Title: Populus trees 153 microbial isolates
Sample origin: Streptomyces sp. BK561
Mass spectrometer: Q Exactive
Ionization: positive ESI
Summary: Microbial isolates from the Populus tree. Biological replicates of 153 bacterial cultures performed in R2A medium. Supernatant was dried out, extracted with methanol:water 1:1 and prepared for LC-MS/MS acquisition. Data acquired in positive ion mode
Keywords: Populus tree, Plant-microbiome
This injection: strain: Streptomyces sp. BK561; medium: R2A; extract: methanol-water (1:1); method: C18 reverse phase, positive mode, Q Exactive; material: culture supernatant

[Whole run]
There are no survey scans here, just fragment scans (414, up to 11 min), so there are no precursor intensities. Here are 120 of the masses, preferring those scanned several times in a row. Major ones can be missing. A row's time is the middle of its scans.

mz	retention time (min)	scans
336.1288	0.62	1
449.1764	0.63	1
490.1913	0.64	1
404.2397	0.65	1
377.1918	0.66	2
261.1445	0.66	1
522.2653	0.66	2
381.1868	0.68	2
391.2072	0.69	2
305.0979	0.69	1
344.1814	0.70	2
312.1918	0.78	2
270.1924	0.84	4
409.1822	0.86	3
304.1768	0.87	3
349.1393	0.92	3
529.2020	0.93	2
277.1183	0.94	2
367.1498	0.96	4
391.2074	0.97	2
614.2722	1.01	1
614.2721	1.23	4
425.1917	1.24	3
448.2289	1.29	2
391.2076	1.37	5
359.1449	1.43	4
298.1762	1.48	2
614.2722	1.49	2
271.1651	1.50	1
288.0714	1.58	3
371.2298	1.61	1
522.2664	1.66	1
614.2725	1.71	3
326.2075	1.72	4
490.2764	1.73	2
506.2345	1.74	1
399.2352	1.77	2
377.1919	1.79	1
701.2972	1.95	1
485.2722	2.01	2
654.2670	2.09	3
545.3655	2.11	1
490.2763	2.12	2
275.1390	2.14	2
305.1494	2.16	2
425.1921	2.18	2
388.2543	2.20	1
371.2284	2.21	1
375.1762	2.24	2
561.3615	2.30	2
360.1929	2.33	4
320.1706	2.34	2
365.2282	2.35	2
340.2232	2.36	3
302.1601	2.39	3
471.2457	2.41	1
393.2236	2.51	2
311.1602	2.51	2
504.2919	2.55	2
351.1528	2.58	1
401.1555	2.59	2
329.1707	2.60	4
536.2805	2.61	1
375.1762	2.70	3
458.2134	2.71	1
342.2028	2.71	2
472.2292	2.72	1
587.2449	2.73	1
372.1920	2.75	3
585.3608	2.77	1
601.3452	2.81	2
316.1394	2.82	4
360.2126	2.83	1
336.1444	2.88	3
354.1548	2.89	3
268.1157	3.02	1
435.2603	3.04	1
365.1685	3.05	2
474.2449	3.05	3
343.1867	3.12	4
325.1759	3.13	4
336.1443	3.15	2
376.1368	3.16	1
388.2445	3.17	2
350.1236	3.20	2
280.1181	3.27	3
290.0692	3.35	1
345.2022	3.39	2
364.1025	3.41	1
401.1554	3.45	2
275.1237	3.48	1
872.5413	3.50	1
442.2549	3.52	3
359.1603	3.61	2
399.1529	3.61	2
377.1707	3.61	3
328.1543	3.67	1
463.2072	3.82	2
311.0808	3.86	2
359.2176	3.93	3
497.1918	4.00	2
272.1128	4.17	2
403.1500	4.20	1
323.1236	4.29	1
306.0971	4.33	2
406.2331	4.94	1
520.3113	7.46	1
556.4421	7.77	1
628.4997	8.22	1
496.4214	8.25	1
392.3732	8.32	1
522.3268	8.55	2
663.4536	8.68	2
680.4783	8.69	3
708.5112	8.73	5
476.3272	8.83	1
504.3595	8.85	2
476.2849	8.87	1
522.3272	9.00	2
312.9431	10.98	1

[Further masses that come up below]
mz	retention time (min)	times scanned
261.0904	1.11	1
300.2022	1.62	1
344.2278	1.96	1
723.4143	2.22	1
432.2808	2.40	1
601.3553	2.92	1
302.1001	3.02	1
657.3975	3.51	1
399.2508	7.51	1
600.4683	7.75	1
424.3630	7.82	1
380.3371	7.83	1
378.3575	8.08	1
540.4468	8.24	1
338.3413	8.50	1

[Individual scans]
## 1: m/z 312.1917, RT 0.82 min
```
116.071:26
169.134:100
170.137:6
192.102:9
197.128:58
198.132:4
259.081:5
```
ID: [M+H]+ of C15H25N3O4; a weak lead is Pro-Val-Pro, CC(C)C(NC(=O)C1CCCN1)C(=O)N1CCCC1C(=O)O or something close to it. Likely class: Carboxylic acids and derivatives.
Peak assignments: 197.128: C10H17N2O2+; 192.102: C11H14NO2+; 169.134: C9H17N2O+; 116.071: C5H10NO2+
Structure candidates for C15H25N3O4 [M+H]+, most likely first: Pro-Val-Pro, CC(C)C(NC(=O)C1CCCN1)C(=O)N1CCCC1C(=O)O 42%; Val-pro-pro, CC(C)C(N)C(=O)N1CCCC1C(=O)N1CCCC1C(=O)O 11%; other 47%

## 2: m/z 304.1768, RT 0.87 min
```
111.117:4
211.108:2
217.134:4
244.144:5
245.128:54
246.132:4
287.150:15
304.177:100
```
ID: [M+H]+ of C15H21N5O2; a weak lead is N=C(N)NCCCC1NC(=O)C(Cc2ccccc2)NC1=O or something close to it. Likely class: Carboxylic acids and derivatives.
Peak assignments: 304.177: C15H22N5O2+ (precursor); 287.150: C15H19N4O2+; 245.128: C14H17N2O2+; 244.144: C14H18N3O+; 217.134: C13H17N2O+; 111.117: C8H15+

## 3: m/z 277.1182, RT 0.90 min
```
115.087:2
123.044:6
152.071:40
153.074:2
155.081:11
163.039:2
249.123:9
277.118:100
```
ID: Likely JS-3, O=C1NC(Cc2ccc(O)c(O)c2)C(=O)N2CCCC12 or a close isomer (C14H16N2O4, [M+H]+). Likely class: Carboxylic acids and derivatives.
Peak assignments: 277.118: C14H17N2O4+ (precursor); 249.123: C13H17N2O3+; 163.039: C9H7O3+; 155.081: C7H11N2O2+; 152.071: C8H10NO2+; 123.044: C7H7O2+; 115.087: C5H11N2O+

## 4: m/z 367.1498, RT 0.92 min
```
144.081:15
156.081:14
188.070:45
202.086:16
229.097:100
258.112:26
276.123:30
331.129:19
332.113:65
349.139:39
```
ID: Likely 1-beta-D-Glucopyranosyl-L-tryptophan, NC(Cc1cn(C2OC(CO)C(O)C(O)C2O)c2ccccc12)C(=O)O or a close isomer (C17H22N2O7, [M+H]+).
Peak assignments: 349.139: C17H21N2O6+; 332.113: C17H18NO6+; 331.129: C17H19N2O5+; 276.123: C15H18NO4+; 258.112: C15H16NO3+; 229.097: C13H13N2O2+; 202.086: C12H12NO2+; 188.070: C11H10NO2+; 156.081: C11H10N+; 144.081: C10H10N+

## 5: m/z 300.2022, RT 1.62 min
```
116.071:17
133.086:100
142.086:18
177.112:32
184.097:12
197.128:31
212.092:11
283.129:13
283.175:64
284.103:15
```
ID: [M+NH4]+ of C12H26O7; a weak lead is Hexaethylene glycol, OCCOCCOCCOCCOCCOCCO or something close to it.
Peak assignments: 283.175: C12H27O7+; 184.097: C9H14NO3+; 133.086: C6H13O3+
Structure candidates for C12H26O7 [M+NH4]+, most likely first: Hexaethylene glycol, OCCOCCOCCOCCOCCOCCO 47%; other 53%

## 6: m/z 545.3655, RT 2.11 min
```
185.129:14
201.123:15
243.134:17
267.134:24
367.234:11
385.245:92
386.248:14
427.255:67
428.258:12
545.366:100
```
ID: [M+H]+ of C25H48N6O7; a weak lead is CC(=O)N(O)CCCCCNC(=O)CCC(=O)NCCCCCNC(=O)CCC(=O)N(O)CCCCCN or something close to it. Likely class: Fatty Acyls.
Peak assignments: 545.366: C25H49N6O7+ (precursor); 427.255: C20H35N4O6+; 385.245: C18H33N4O5+; 367.234: C18H31N4O4+; 267.134: C13H19N2O4+; 243.134: C11H19N2O4+; 201.123: C9H17N2O3+; 185.129: C9H17N2O2+
Structure candidates for C25H48N6O7 [M+H]+, most likely first: CC(=O)N(O)CCCCCNC(=O)CCC(=O)NCCCCCNC(=O)CCC(=O)N(O)CCCCCN 28%; CC(=O)N(O)CCCCCNC(=O)CCC(=O)N(O)CCCCCNC(=O)CCC(=O)NCCCCCN 12%; other 60%

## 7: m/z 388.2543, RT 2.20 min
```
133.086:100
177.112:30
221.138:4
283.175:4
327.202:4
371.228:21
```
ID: Best structure, with high confidence: Octaethylene glycol, OCCOCCOCCOCCOCCOCCOCCOCCO (C16H34O9, [M+NH4]+). Likely class: Organooxygen compounds.
Peak assignments: 371.228: C16H35O9+; 327.202: C14H31O8+; 283.175: C12H27O7+; 177.112: C8H17O4+; 133.086: C6H13O3+
Structure candidates for C16H34O9 [M+NH4]+, most likely first: Octaethylene glycol, OCCOCCOCCOCCOCCOCCOCCOCCO 92%; other 8%

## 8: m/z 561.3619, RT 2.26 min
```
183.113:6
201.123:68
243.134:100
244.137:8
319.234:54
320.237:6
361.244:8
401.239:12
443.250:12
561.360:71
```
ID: [M+H]+ of deferoxamine (C25H48N6O8); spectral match. N(CCCCCN(O)C(C)=O)C(=O)CCC(=O)N(O)CCCCCNC(=O)CCC(=O)N(O)CCCCCN.
Peak assignments: 561.360: C25H49N6O8+ (precursor); 443.250: C20H35N4O7+; 401.239: C18H33N4O6+; 361.244: C16H33N4O5+; 319.234: C14H31N4O4+; 243.134: C11H19N2O4+; 201.123: C9H17N2O3+; 183.113: C9H15N2O2+

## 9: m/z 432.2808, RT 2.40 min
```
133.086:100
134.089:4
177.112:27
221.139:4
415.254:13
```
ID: Best structure, with high confidence: Nonaethylene glycol, OCCOCCOCCOCCOCCOCCOCCOCCOCCO (C18H38O10, [M+NH4]+). Likely class: Organooxygen compounds.
Peak assignments: 415.254: C18H39O10+; 221.139: C10H21O5+; 177.112: C8H17O4+; 133.086: C6H13O3+
Structure candidates for C18H38O10 [M+NH4]+, most likely first: Nonaethylene glycol, OCCOCCOCCOCCOCCOCCOCCOCCOCCO 92%; other 8%

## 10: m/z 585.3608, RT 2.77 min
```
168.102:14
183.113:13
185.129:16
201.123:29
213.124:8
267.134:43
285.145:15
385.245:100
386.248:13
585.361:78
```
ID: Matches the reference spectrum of dehydroxynocardamine. Formula C27H48N6O8, ion [M+H]+, structure O=C1CCC(=O)NCCCCCN(O)C(=O)CCC(=O)NCCCCCN(O)C(=O)CCC(=O)NCCCCCN1.
Peak assignments: 585.361: C27H49N6O8+ (precursor); 385.245: C18H33N4O5+; 285.145: C13H21N2O5+; 267.134: C13H19N2O4+; 201.123: C9H17N2O3+; 185.129: C9H17N2O2+; 183.113: C9H15N2O2+; 168.102: C9H14NO2+

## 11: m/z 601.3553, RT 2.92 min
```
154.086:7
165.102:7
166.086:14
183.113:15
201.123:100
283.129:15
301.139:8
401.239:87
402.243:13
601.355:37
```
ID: [M+H]+ of deferrioxamine E (C27H48N6O9); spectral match. O=C1CCC(=O)N(O)CCCCCNC(=O)CCC(=O)N(O)CCCCCNC(=O)CCC(=O)N(O)CCCCCN1.
Peak assignments: 601.355: C27H49N6O9+ (precursor); 401.239: C18H33N4O6+; 301.139: C13H21N2O6+; 283.129: C13H19N2O5+; 201.123: C9H17N2O3+; 183.113: C9H15N2O2+; 166.086: C9H12NO2+; 165.102: C9H13N2O+; 154.086: C8H12NO2+

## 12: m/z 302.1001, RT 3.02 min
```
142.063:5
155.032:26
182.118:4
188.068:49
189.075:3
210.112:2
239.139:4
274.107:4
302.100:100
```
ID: [M+Na]+ of C14H17NO5; a weak lead is 5-[[(1S)-1-carboxy-2-phenylethyl]amino]-5-oxopentanoic acid, O=C(O)CCCC(=O)NC(Cc1ccccc1)C(=O)O or something close to it. Likely class: Carboxylic acids and derivatives.
Peak assignments: 302.100: C14H17NNaO5+ (precursor); 210.112: C11H16NO3+; 189.075: C8H13O5+; 188.068: C9H11NNaO2+; 182.118: C10H16NO2+; 155.032: C5H8NaO4+; 142.063: C8H9NNa+

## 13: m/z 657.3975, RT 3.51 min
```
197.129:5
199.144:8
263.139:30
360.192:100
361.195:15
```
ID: Likely CC(C)C(N)C(=O)NC(C(=O)NC(C(=O)N1CCCC1C(=O)N1CCCC1C(=O)NC(Cc1ccccc1)C(=O)O)C(C)C)C(C)C or a close isomer (C34H52N6O7, [M+H]+). Likely class: Polypeptides.
Peak assignments: 360.192: C19H26N3O4+; 263.139: C14H19N2O3+; 199.144: C10H19N2O2+; 197.129: C10H17N2O2+

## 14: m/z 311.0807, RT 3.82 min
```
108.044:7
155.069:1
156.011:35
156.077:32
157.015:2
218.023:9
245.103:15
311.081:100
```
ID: Sulfadimethoxine, C12H14N4O4S, [M+H]+, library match (level 2). SMILES n1c(NS(=O)(=O)c2ccc(N)cc2)cc(OC)nc1OC.
Peak assignments: 311.081: C12H15N4O4S+ (precursor); 245.103: C12H13N4O2+; 218.023: C6H8N3O4S+; 156.077: C6H10N3O2+; 156.011: C6H6NO2S+; 108.044: C6H6NO+

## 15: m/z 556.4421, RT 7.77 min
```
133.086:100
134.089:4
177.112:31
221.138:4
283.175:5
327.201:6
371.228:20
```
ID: [M+NH4]+ of C28H58O9; a weak lead is Octaethylene glycol monododecyl ether, CCCCCCCCCCCCOCCOCCOCCOCCOCCOCCOCCOCCO or something close to it. Likely class: Organooxygen compounds.
Peak assignments: 371.228: C16H35O9+; 327.201: C14H31O8+; 283.175: C12H27O7+; 221.138: C10H21O5+; 177.112: C8H17O4+; 133.086: C6H13O3+

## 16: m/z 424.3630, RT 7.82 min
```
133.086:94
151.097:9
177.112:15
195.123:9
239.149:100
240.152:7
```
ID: Likely Laureth-5, CCCCCCCCCCCCOCCOCCOCCOCCOCCO or a close isomer (C22H46O6, [M+NH4]+). Likely class: Organooxygen compounds.
Peak assignments: 239.149: C10H23O6+; 195.123: C8H19O5+; 151.097: C6H15O4+
Structure candidates for C22H46O6 [M+NH4]+, most likely first: Laureth-5, CCCCCCCCCCCCOCCOCCOCCOCCOCCO 44%; CCCCCCCCCCC(C)OCCOCCOCCOCCOCCO 17%; CCCCCCCCCC(CC)OCCOCCOCCOCCOCCO 4%; CCCCCCCC(CCCC)OCCOCCOCCOCCOCCO 3%; other 32%

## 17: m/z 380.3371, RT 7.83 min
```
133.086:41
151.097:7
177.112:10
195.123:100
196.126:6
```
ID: [M+NH4]+ of C20H42O5; a weak lead is 3,6,9,12-Tetraoxatetracosan-1-ol, CCCCCCCCCCCCOCCOCCOCCOCCO or something close to it. Likely class: Organooxygen compounds.
Peak assignments: 195.123: C8H19O5+; 151.097: C6H15O4+

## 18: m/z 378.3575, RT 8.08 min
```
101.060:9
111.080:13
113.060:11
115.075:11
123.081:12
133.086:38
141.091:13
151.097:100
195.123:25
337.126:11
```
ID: [M+NH4]+ of C21H44O4; a weak lead is 2-[2-(2-pentadecoxyethoxy)ethoxy]ethanol, CCCCCCCCCCCCCCCOCCOCCOCCO or something close to it.
Peak assignments: 151.097: C6H15O4+; 141.091: C8H13O2+; 123.081: C8H11O+; 115.075: C6H11O2+; 113.060: C6H9O2+; 111.080: C7H11O+; 101.060: C5H9O2+

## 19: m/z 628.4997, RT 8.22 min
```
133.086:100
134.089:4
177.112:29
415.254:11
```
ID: [M+NH4]+ of C32H66O10; a weak lead is CCCCCCCCCCCCCCOCCOCCOCCOCCOCCOCCOCCOCCOCCO or something close to it. Likely class: Organooxygen compounds.
Peak assignments: 415.254: C18H39O10+; 177.112: C8H17O4+; 133.086: C6H13O3+

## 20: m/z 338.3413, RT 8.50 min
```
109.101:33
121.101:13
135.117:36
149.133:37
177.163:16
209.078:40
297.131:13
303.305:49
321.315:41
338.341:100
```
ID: Tentatively the lipid FA 22:1 amide (C22H43NO, [M+H]+).
Peak assignments: 338.341: C22H44NO+ (precursor); 321.315: C22H41O+; 303.305: C22H39+; 177.163: C13H21+; 149.133: C11H17+; 135.117: C10H15+; 121.101: C9H13+; 109.101: C8H13+

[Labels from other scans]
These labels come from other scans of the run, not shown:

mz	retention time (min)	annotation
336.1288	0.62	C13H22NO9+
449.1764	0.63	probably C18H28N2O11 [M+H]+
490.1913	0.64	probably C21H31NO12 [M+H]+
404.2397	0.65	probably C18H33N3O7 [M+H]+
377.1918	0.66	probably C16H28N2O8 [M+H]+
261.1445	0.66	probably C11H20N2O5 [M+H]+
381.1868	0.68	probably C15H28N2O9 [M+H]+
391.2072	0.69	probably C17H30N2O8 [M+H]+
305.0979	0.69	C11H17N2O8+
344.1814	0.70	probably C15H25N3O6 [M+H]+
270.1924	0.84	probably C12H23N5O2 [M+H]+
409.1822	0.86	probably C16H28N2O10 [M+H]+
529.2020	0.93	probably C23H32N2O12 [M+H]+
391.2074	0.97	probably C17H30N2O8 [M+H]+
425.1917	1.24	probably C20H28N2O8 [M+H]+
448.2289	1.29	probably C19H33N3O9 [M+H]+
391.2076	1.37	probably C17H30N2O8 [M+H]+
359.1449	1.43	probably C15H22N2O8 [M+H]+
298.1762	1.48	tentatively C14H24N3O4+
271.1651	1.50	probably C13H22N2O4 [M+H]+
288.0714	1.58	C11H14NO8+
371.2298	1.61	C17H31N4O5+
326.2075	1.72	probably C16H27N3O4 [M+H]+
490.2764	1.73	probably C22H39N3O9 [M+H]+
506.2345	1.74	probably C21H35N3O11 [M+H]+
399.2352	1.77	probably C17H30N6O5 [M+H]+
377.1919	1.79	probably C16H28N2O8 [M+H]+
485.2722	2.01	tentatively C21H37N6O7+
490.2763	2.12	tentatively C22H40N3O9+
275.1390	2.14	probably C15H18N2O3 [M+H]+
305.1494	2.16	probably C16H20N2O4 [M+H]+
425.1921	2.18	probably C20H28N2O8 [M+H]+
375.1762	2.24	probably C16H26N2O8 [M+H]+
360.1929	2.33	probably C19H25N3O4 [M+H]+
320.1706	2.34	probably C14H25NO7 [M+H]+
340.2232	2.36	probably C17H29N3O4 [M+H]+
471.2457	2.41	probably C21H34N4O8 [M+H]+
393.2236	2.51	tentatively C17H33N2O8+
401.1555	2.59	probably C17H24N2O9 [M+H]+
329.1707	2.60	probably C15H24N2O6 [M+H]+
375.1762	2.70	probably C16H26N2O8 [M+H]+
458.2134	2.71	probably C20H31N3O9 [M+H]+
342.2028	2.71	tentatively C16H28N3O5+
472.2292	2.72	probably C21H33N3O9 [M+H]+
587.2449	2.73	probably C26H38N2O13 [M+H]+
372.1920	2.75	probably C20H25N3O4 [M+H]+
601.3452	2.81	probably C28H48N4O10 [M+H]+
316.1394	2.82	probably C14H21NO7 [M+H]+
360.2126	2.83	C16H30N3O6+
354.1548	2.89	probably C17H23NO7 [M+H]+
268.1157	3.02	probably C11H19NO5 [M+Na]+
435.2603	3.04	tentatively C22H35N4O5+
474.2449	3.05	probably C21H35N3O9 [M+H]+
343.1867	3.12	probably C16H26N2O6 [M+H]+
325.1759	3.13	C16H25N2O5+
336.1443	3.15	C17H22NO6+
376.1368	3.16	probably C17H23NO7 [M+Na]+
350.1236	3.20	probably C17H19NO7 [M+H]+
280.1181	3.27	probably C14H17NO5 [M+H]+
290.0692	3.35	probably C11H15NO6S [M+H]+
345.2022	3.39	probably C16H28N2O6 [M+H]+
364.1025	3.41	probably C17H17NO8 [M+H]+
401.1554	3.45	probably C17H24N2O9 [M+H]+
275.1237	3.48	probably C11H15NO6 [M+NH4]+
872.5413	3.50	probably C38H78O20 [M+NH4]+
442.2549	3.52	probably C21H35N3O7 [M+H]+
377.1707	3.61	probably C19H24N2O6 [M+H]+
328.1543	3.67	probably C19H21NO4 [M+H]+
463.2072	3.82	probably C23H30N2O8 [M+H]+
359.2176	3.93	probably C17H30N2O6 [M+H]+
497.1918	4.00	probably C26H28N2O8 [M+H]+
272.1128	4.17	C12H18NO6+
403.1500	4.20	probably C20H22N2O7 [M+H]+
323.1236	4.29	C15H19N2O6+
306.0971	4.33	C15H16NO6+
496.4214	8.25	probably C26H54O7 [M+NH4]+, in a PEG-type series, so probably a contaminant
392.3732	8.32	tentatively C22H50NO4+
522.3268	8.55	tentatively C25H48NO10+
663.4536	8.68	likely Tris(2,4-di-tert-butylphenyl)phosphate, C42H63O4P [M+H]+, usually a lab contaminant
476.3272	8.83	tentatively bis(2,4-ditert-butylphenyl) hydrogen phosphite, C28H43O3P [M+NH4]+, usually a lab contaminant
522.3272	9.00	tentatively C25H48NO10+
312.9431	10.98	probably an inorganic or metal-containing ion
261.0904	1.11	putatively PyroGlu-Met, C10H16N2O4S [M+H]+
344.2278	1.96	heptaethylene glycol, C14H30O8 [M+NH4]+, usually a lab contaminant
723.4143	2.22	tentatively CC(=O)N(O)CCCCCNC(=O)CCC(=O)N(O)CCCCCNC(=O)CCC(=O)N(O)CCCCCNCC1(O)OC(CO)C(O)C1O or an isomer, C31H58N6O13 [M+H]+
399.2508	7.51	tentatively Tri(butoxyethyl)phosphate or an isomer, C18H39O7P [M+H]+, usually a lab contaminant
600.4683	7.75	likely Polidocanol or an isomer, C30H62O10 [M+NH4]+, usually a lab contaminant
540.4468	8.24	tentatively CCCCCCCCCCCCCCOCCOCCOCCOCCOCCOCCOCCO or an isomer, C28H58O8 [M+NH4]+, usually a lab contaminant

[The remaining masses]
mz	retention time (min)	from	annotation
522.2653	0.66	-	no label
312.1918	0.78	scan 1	tentatively Pro-Val-Pro or an isomer, C15H25N3O4 [M+H]+
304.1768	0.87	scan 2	tentatively N=C(N)NCCCC1NC(=O)C(Cc2ccccc2)NC1=O or an isomer, C15H21N5O2 [M+H]+
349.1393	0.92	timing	probably [M+H-H2O]+ of the molecule that gives 367.1498 (likely 1-beta-D-Glucopyranosyl-L-tryptophan or an isomer)
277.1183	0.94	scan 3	likely JS-3 or an isomer, C14H16N2O4 [M+H]+
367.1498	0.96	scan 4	likely 1-beta-D-Glucopyranosyl-L-tryptophan or an isomer, C17H22N2O7 [M+H]+
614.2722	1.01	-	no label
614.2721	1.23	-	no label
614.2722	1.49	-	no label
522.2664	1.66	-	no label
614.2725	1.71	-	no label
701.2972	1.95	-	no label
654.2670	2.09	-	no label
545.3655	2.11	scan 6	tentatively CC(=O)N(O)CCCCCNC(=O)CCC(=O)NCCCCCNC(=O)CCC(=O)N(O)CCCCCN or an isomer, C25H48N6O7 [M+H]+
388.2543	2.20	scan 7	Octaethylene glycol, C16H34O9 [M+NH4]+, usually a lab contaminant
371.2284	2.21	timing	probably [M+H]+ of the molecule that gives 388.2543 (Octaethylene glycol), usually a lab contaminant
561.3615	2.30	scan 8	putatively deferoxamine, C25H48N6O8 [M+H]+
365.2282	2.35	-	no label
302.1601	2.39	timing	probably [M+H-H2O]+ of the molecule that gives 320.1706 (C14H25NO7)
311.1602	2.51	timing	probably [M+H-H2O]+ of the molecule that gives 329.1707 (C15H24N2O6)
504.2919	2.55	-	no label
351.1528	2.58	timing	probably [M+Na]+ of the molecule that gives 329.1707 (C15H24N2O6)
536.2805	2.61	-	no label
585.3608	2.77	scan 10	putatively dehydroxynocardamine, C27H48N6O8 [M+H]+
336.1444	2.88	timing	probably [M+H-H2O]+ of the molecule that gives 354.1548 (C17H23NO7)
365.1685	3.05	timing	probably [M+Na]+ of the molecule that gives 343.1867 (C16H26N2O6)
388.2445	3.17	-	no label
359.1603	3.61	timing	probably [M+H-H2O]+ of the molecule that gives 377.1707 (C19H24N2O6)
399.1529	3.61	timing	probably [M+Na]+ of the molecule that gives 377.1707 (C19H24N2O6)
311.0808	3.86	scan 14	putatively Sulfadimethoxine, C12H14N4O4S [M+H]+, often an added standard
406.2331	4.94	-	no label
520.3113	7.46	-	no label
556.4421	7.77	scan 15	tentatively Octaethylene glycol monododecyl ether or an isomer, C28H58O9 [M+NH4]+, usually a lab contaminant
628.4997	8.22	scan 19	tentatively CCCCCCCCCCCCCCOCCOCCOCCOCCOCCOCCOCCOCCOCCO or an isomer, C32H66O10 [M+NH4]+, usually a lab contaminant
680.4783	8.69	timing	probably [M+NH4]+ of the molecule that gives 663.4536 (likely Tris(2,4-di-tert-butylphenyl)phosphate), usually a lab contaminant
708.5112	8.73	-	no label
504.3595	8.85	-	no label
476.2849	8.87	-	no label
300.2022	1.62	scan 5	tentatively Hexaethylene glycol or an isomer, C12H26O7 [M+NH4]+, usually a lab contaminant
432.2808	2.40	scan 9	Nonaethylene glycol, C18H38O10 [M+NH4]+, usually a lab contaminant
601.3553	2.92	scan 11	putatively deferrioxamine E, C27H48N6O9 [M+H]+
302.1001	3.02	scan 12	tentatively 5-[[(1S)-1-carboxy-2-phenylethyl]amino]-5-oxopentanoic acid or an isomer, C14H17NO5 [M+Na]+
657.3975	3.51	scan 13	likely CC(C)C(N)C(=O)NC(C(=O)NC(C(=O)N1CCCC1C(=O)N1CCCC1C(=O)NC(Cc1ccccc1)C(=O)O)C(C)C)C(C)C or an isomer, C34H52N6O7 [M+H]+
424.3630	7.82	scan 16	likely Laureth-5 or an isomer, C22H46O6 [M+NH4]+, usually a lab contaminant
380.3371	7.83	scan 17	tentatively 3,6,9,12-Tetraoxatetracosan-1-ol or an isomer, C20H42O5 [M+NH4]+, usually a lab contaminant
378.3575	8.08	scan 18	tentatively 2-[2-(2-pentadecoxyethoxy)ethoxy]ethanol or an isomer, C21H44O4 [M+NH4]+, usually a lab contaminant
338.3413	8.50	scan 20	tentatively FA 22:1 amide, C22H43NO [M+H]+, usually a lab contaminant

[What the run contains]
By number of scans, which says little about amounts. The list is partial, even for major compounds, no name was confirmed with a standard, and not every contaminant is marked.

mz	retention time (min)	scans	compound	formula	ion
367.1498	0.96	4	likely 1-beta-D-Glucopyranosyl-L-tryptophan or an isomer	C17H22N2O7	[M+H]+
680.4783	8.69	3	likely Tris(2,4-di-tert-butylphenyl)phosphate, usually a lab contaminant	C42H63O4P	probably [M+NH4]+
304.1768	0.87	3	tentatively N=C(N)NCCCC1NC(=O)C(Cc2ccccc2)NC1=O or an isomer	C15H21N5O2	[M+H]+
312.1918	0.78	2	tentatively Pro-Val-Pro or an isomer	C15H25N3O4	[M+H]+
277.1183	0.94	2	likely JS-3 or an isomer	C14H16N2O4	[M+H]+
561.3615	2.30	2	putatively deferoxamine	C25H48N6O8	[M+H]+
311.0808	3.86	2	putatively Sulfadimethoxine, often an added standard	C12H14N4O4S	[M+H]+
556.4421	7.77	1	tentatively Octaethylene glycol monododecyl ether or an isomer, usually a lab contaminant	C28H58O9	[M+NH4]+
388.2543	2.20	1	Octaethylene glycol, usually a lab contaminant	C16H34O9	[M+NH4]+
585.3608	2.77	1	putatively dehydroxynocardamine	C27H48N6O8	[M+H]+
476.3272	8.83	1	tentatively bis(2,4-ditert-butylphenyl) hydrogen phosphite, usually a lab contaminant	C28H43O3P	[M+NH4]+
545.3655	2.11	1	tentatively CC(=O)N(O)CCCCCNC(=O)CCC(=O)NCCCCCNC(=O)CCC(=O)N(O)CCCCCN or an isomer	C25H48N6O7	[M+H]+
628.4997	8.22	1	tentatively CCCCCCCCCCCCCCOCCOCCOCCOCCOCCOCCOCCOCCOCCO or an isomer, usually a lab contaminant	C32H66O10	[M+NH4]+
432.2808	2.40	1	Nonaethylene glycol, usually a lab contaminant	C18H38O10	[M+NH4]+
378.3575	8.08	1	tentatively 2-[2-(2-pentadecoxyethoxy)ethoxy]ethanol or an isomer, usually a lab contaminant	C21H44O4	[M+NH4]+
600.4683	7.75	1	likely Polidocanol or an isomer, usually a lab contaminant	C30H62O10	[M+NH4]+
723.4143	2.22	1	tentatively CC(=O)N(O)CCCCCNC(=O)CCC(=O)N(O)CCCCCNC(=O)CCC(=O)N(O)CCCCCNCC1(O)OC(CO)C(O)C1O or an isomer	C31H58N6O13	[M+H]+
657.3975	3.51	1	likely CC(C)C(N)C(=O)NC(C(=O)NC(C(=O)N1CCCC1C(=O)N1CCCC1C(=O)NC(Cc1ccccc1)C(=O)O)C(C)C)C(C)C or an isomer	C34H52N6O7	[M+H]+
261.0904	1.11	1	putatively PyroGlu-Met	C10H16N2O4S	[M+H]+
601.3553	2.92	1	putatively deferrioxamine E	C27H48N6O9	[M+H]+
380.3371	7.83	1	tentatively 3,6,9,12-Tetraoxatetracosan-1-ol or an isomer, usually a lab contaminant	C20H42O5	[M+NH4]+
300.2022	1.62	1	tentatively Hexaethylene glycol or an isomer, usually a lab contaminant	C12H26O7	[M+NH4]+
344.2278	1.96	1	heptaethylene glycol, usually a lab contaminant	C14H30O8	[M+NH4]+
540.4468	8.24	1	tentatively CCCCCCCCCCCCCCOCCOCCOCCOCCOCCOCCOCCO or an isomer, usually a lab contaminant	C28H58O8	[M+NH4]+
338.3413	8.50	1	tentatively FA 22:1 amide, usually a lab contaminant	C22H43NO	[M+H]+
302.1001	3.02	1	tentatively 5-[[(1S)-1-carboxy-2-phenylethyl]amino]-5-oxopentanoic acid or an isomer	C14H17NO5	[M+Na]+
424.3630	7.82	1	likely Laureth-5 or an isomer, usually a lab contaminant	C22H46O6	[M+NH4]+
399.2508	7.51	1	tentatively Tri(butoxyethyl)phosphate or an isomer, usually a lab contaminant	C18H39O7P	[M+H]+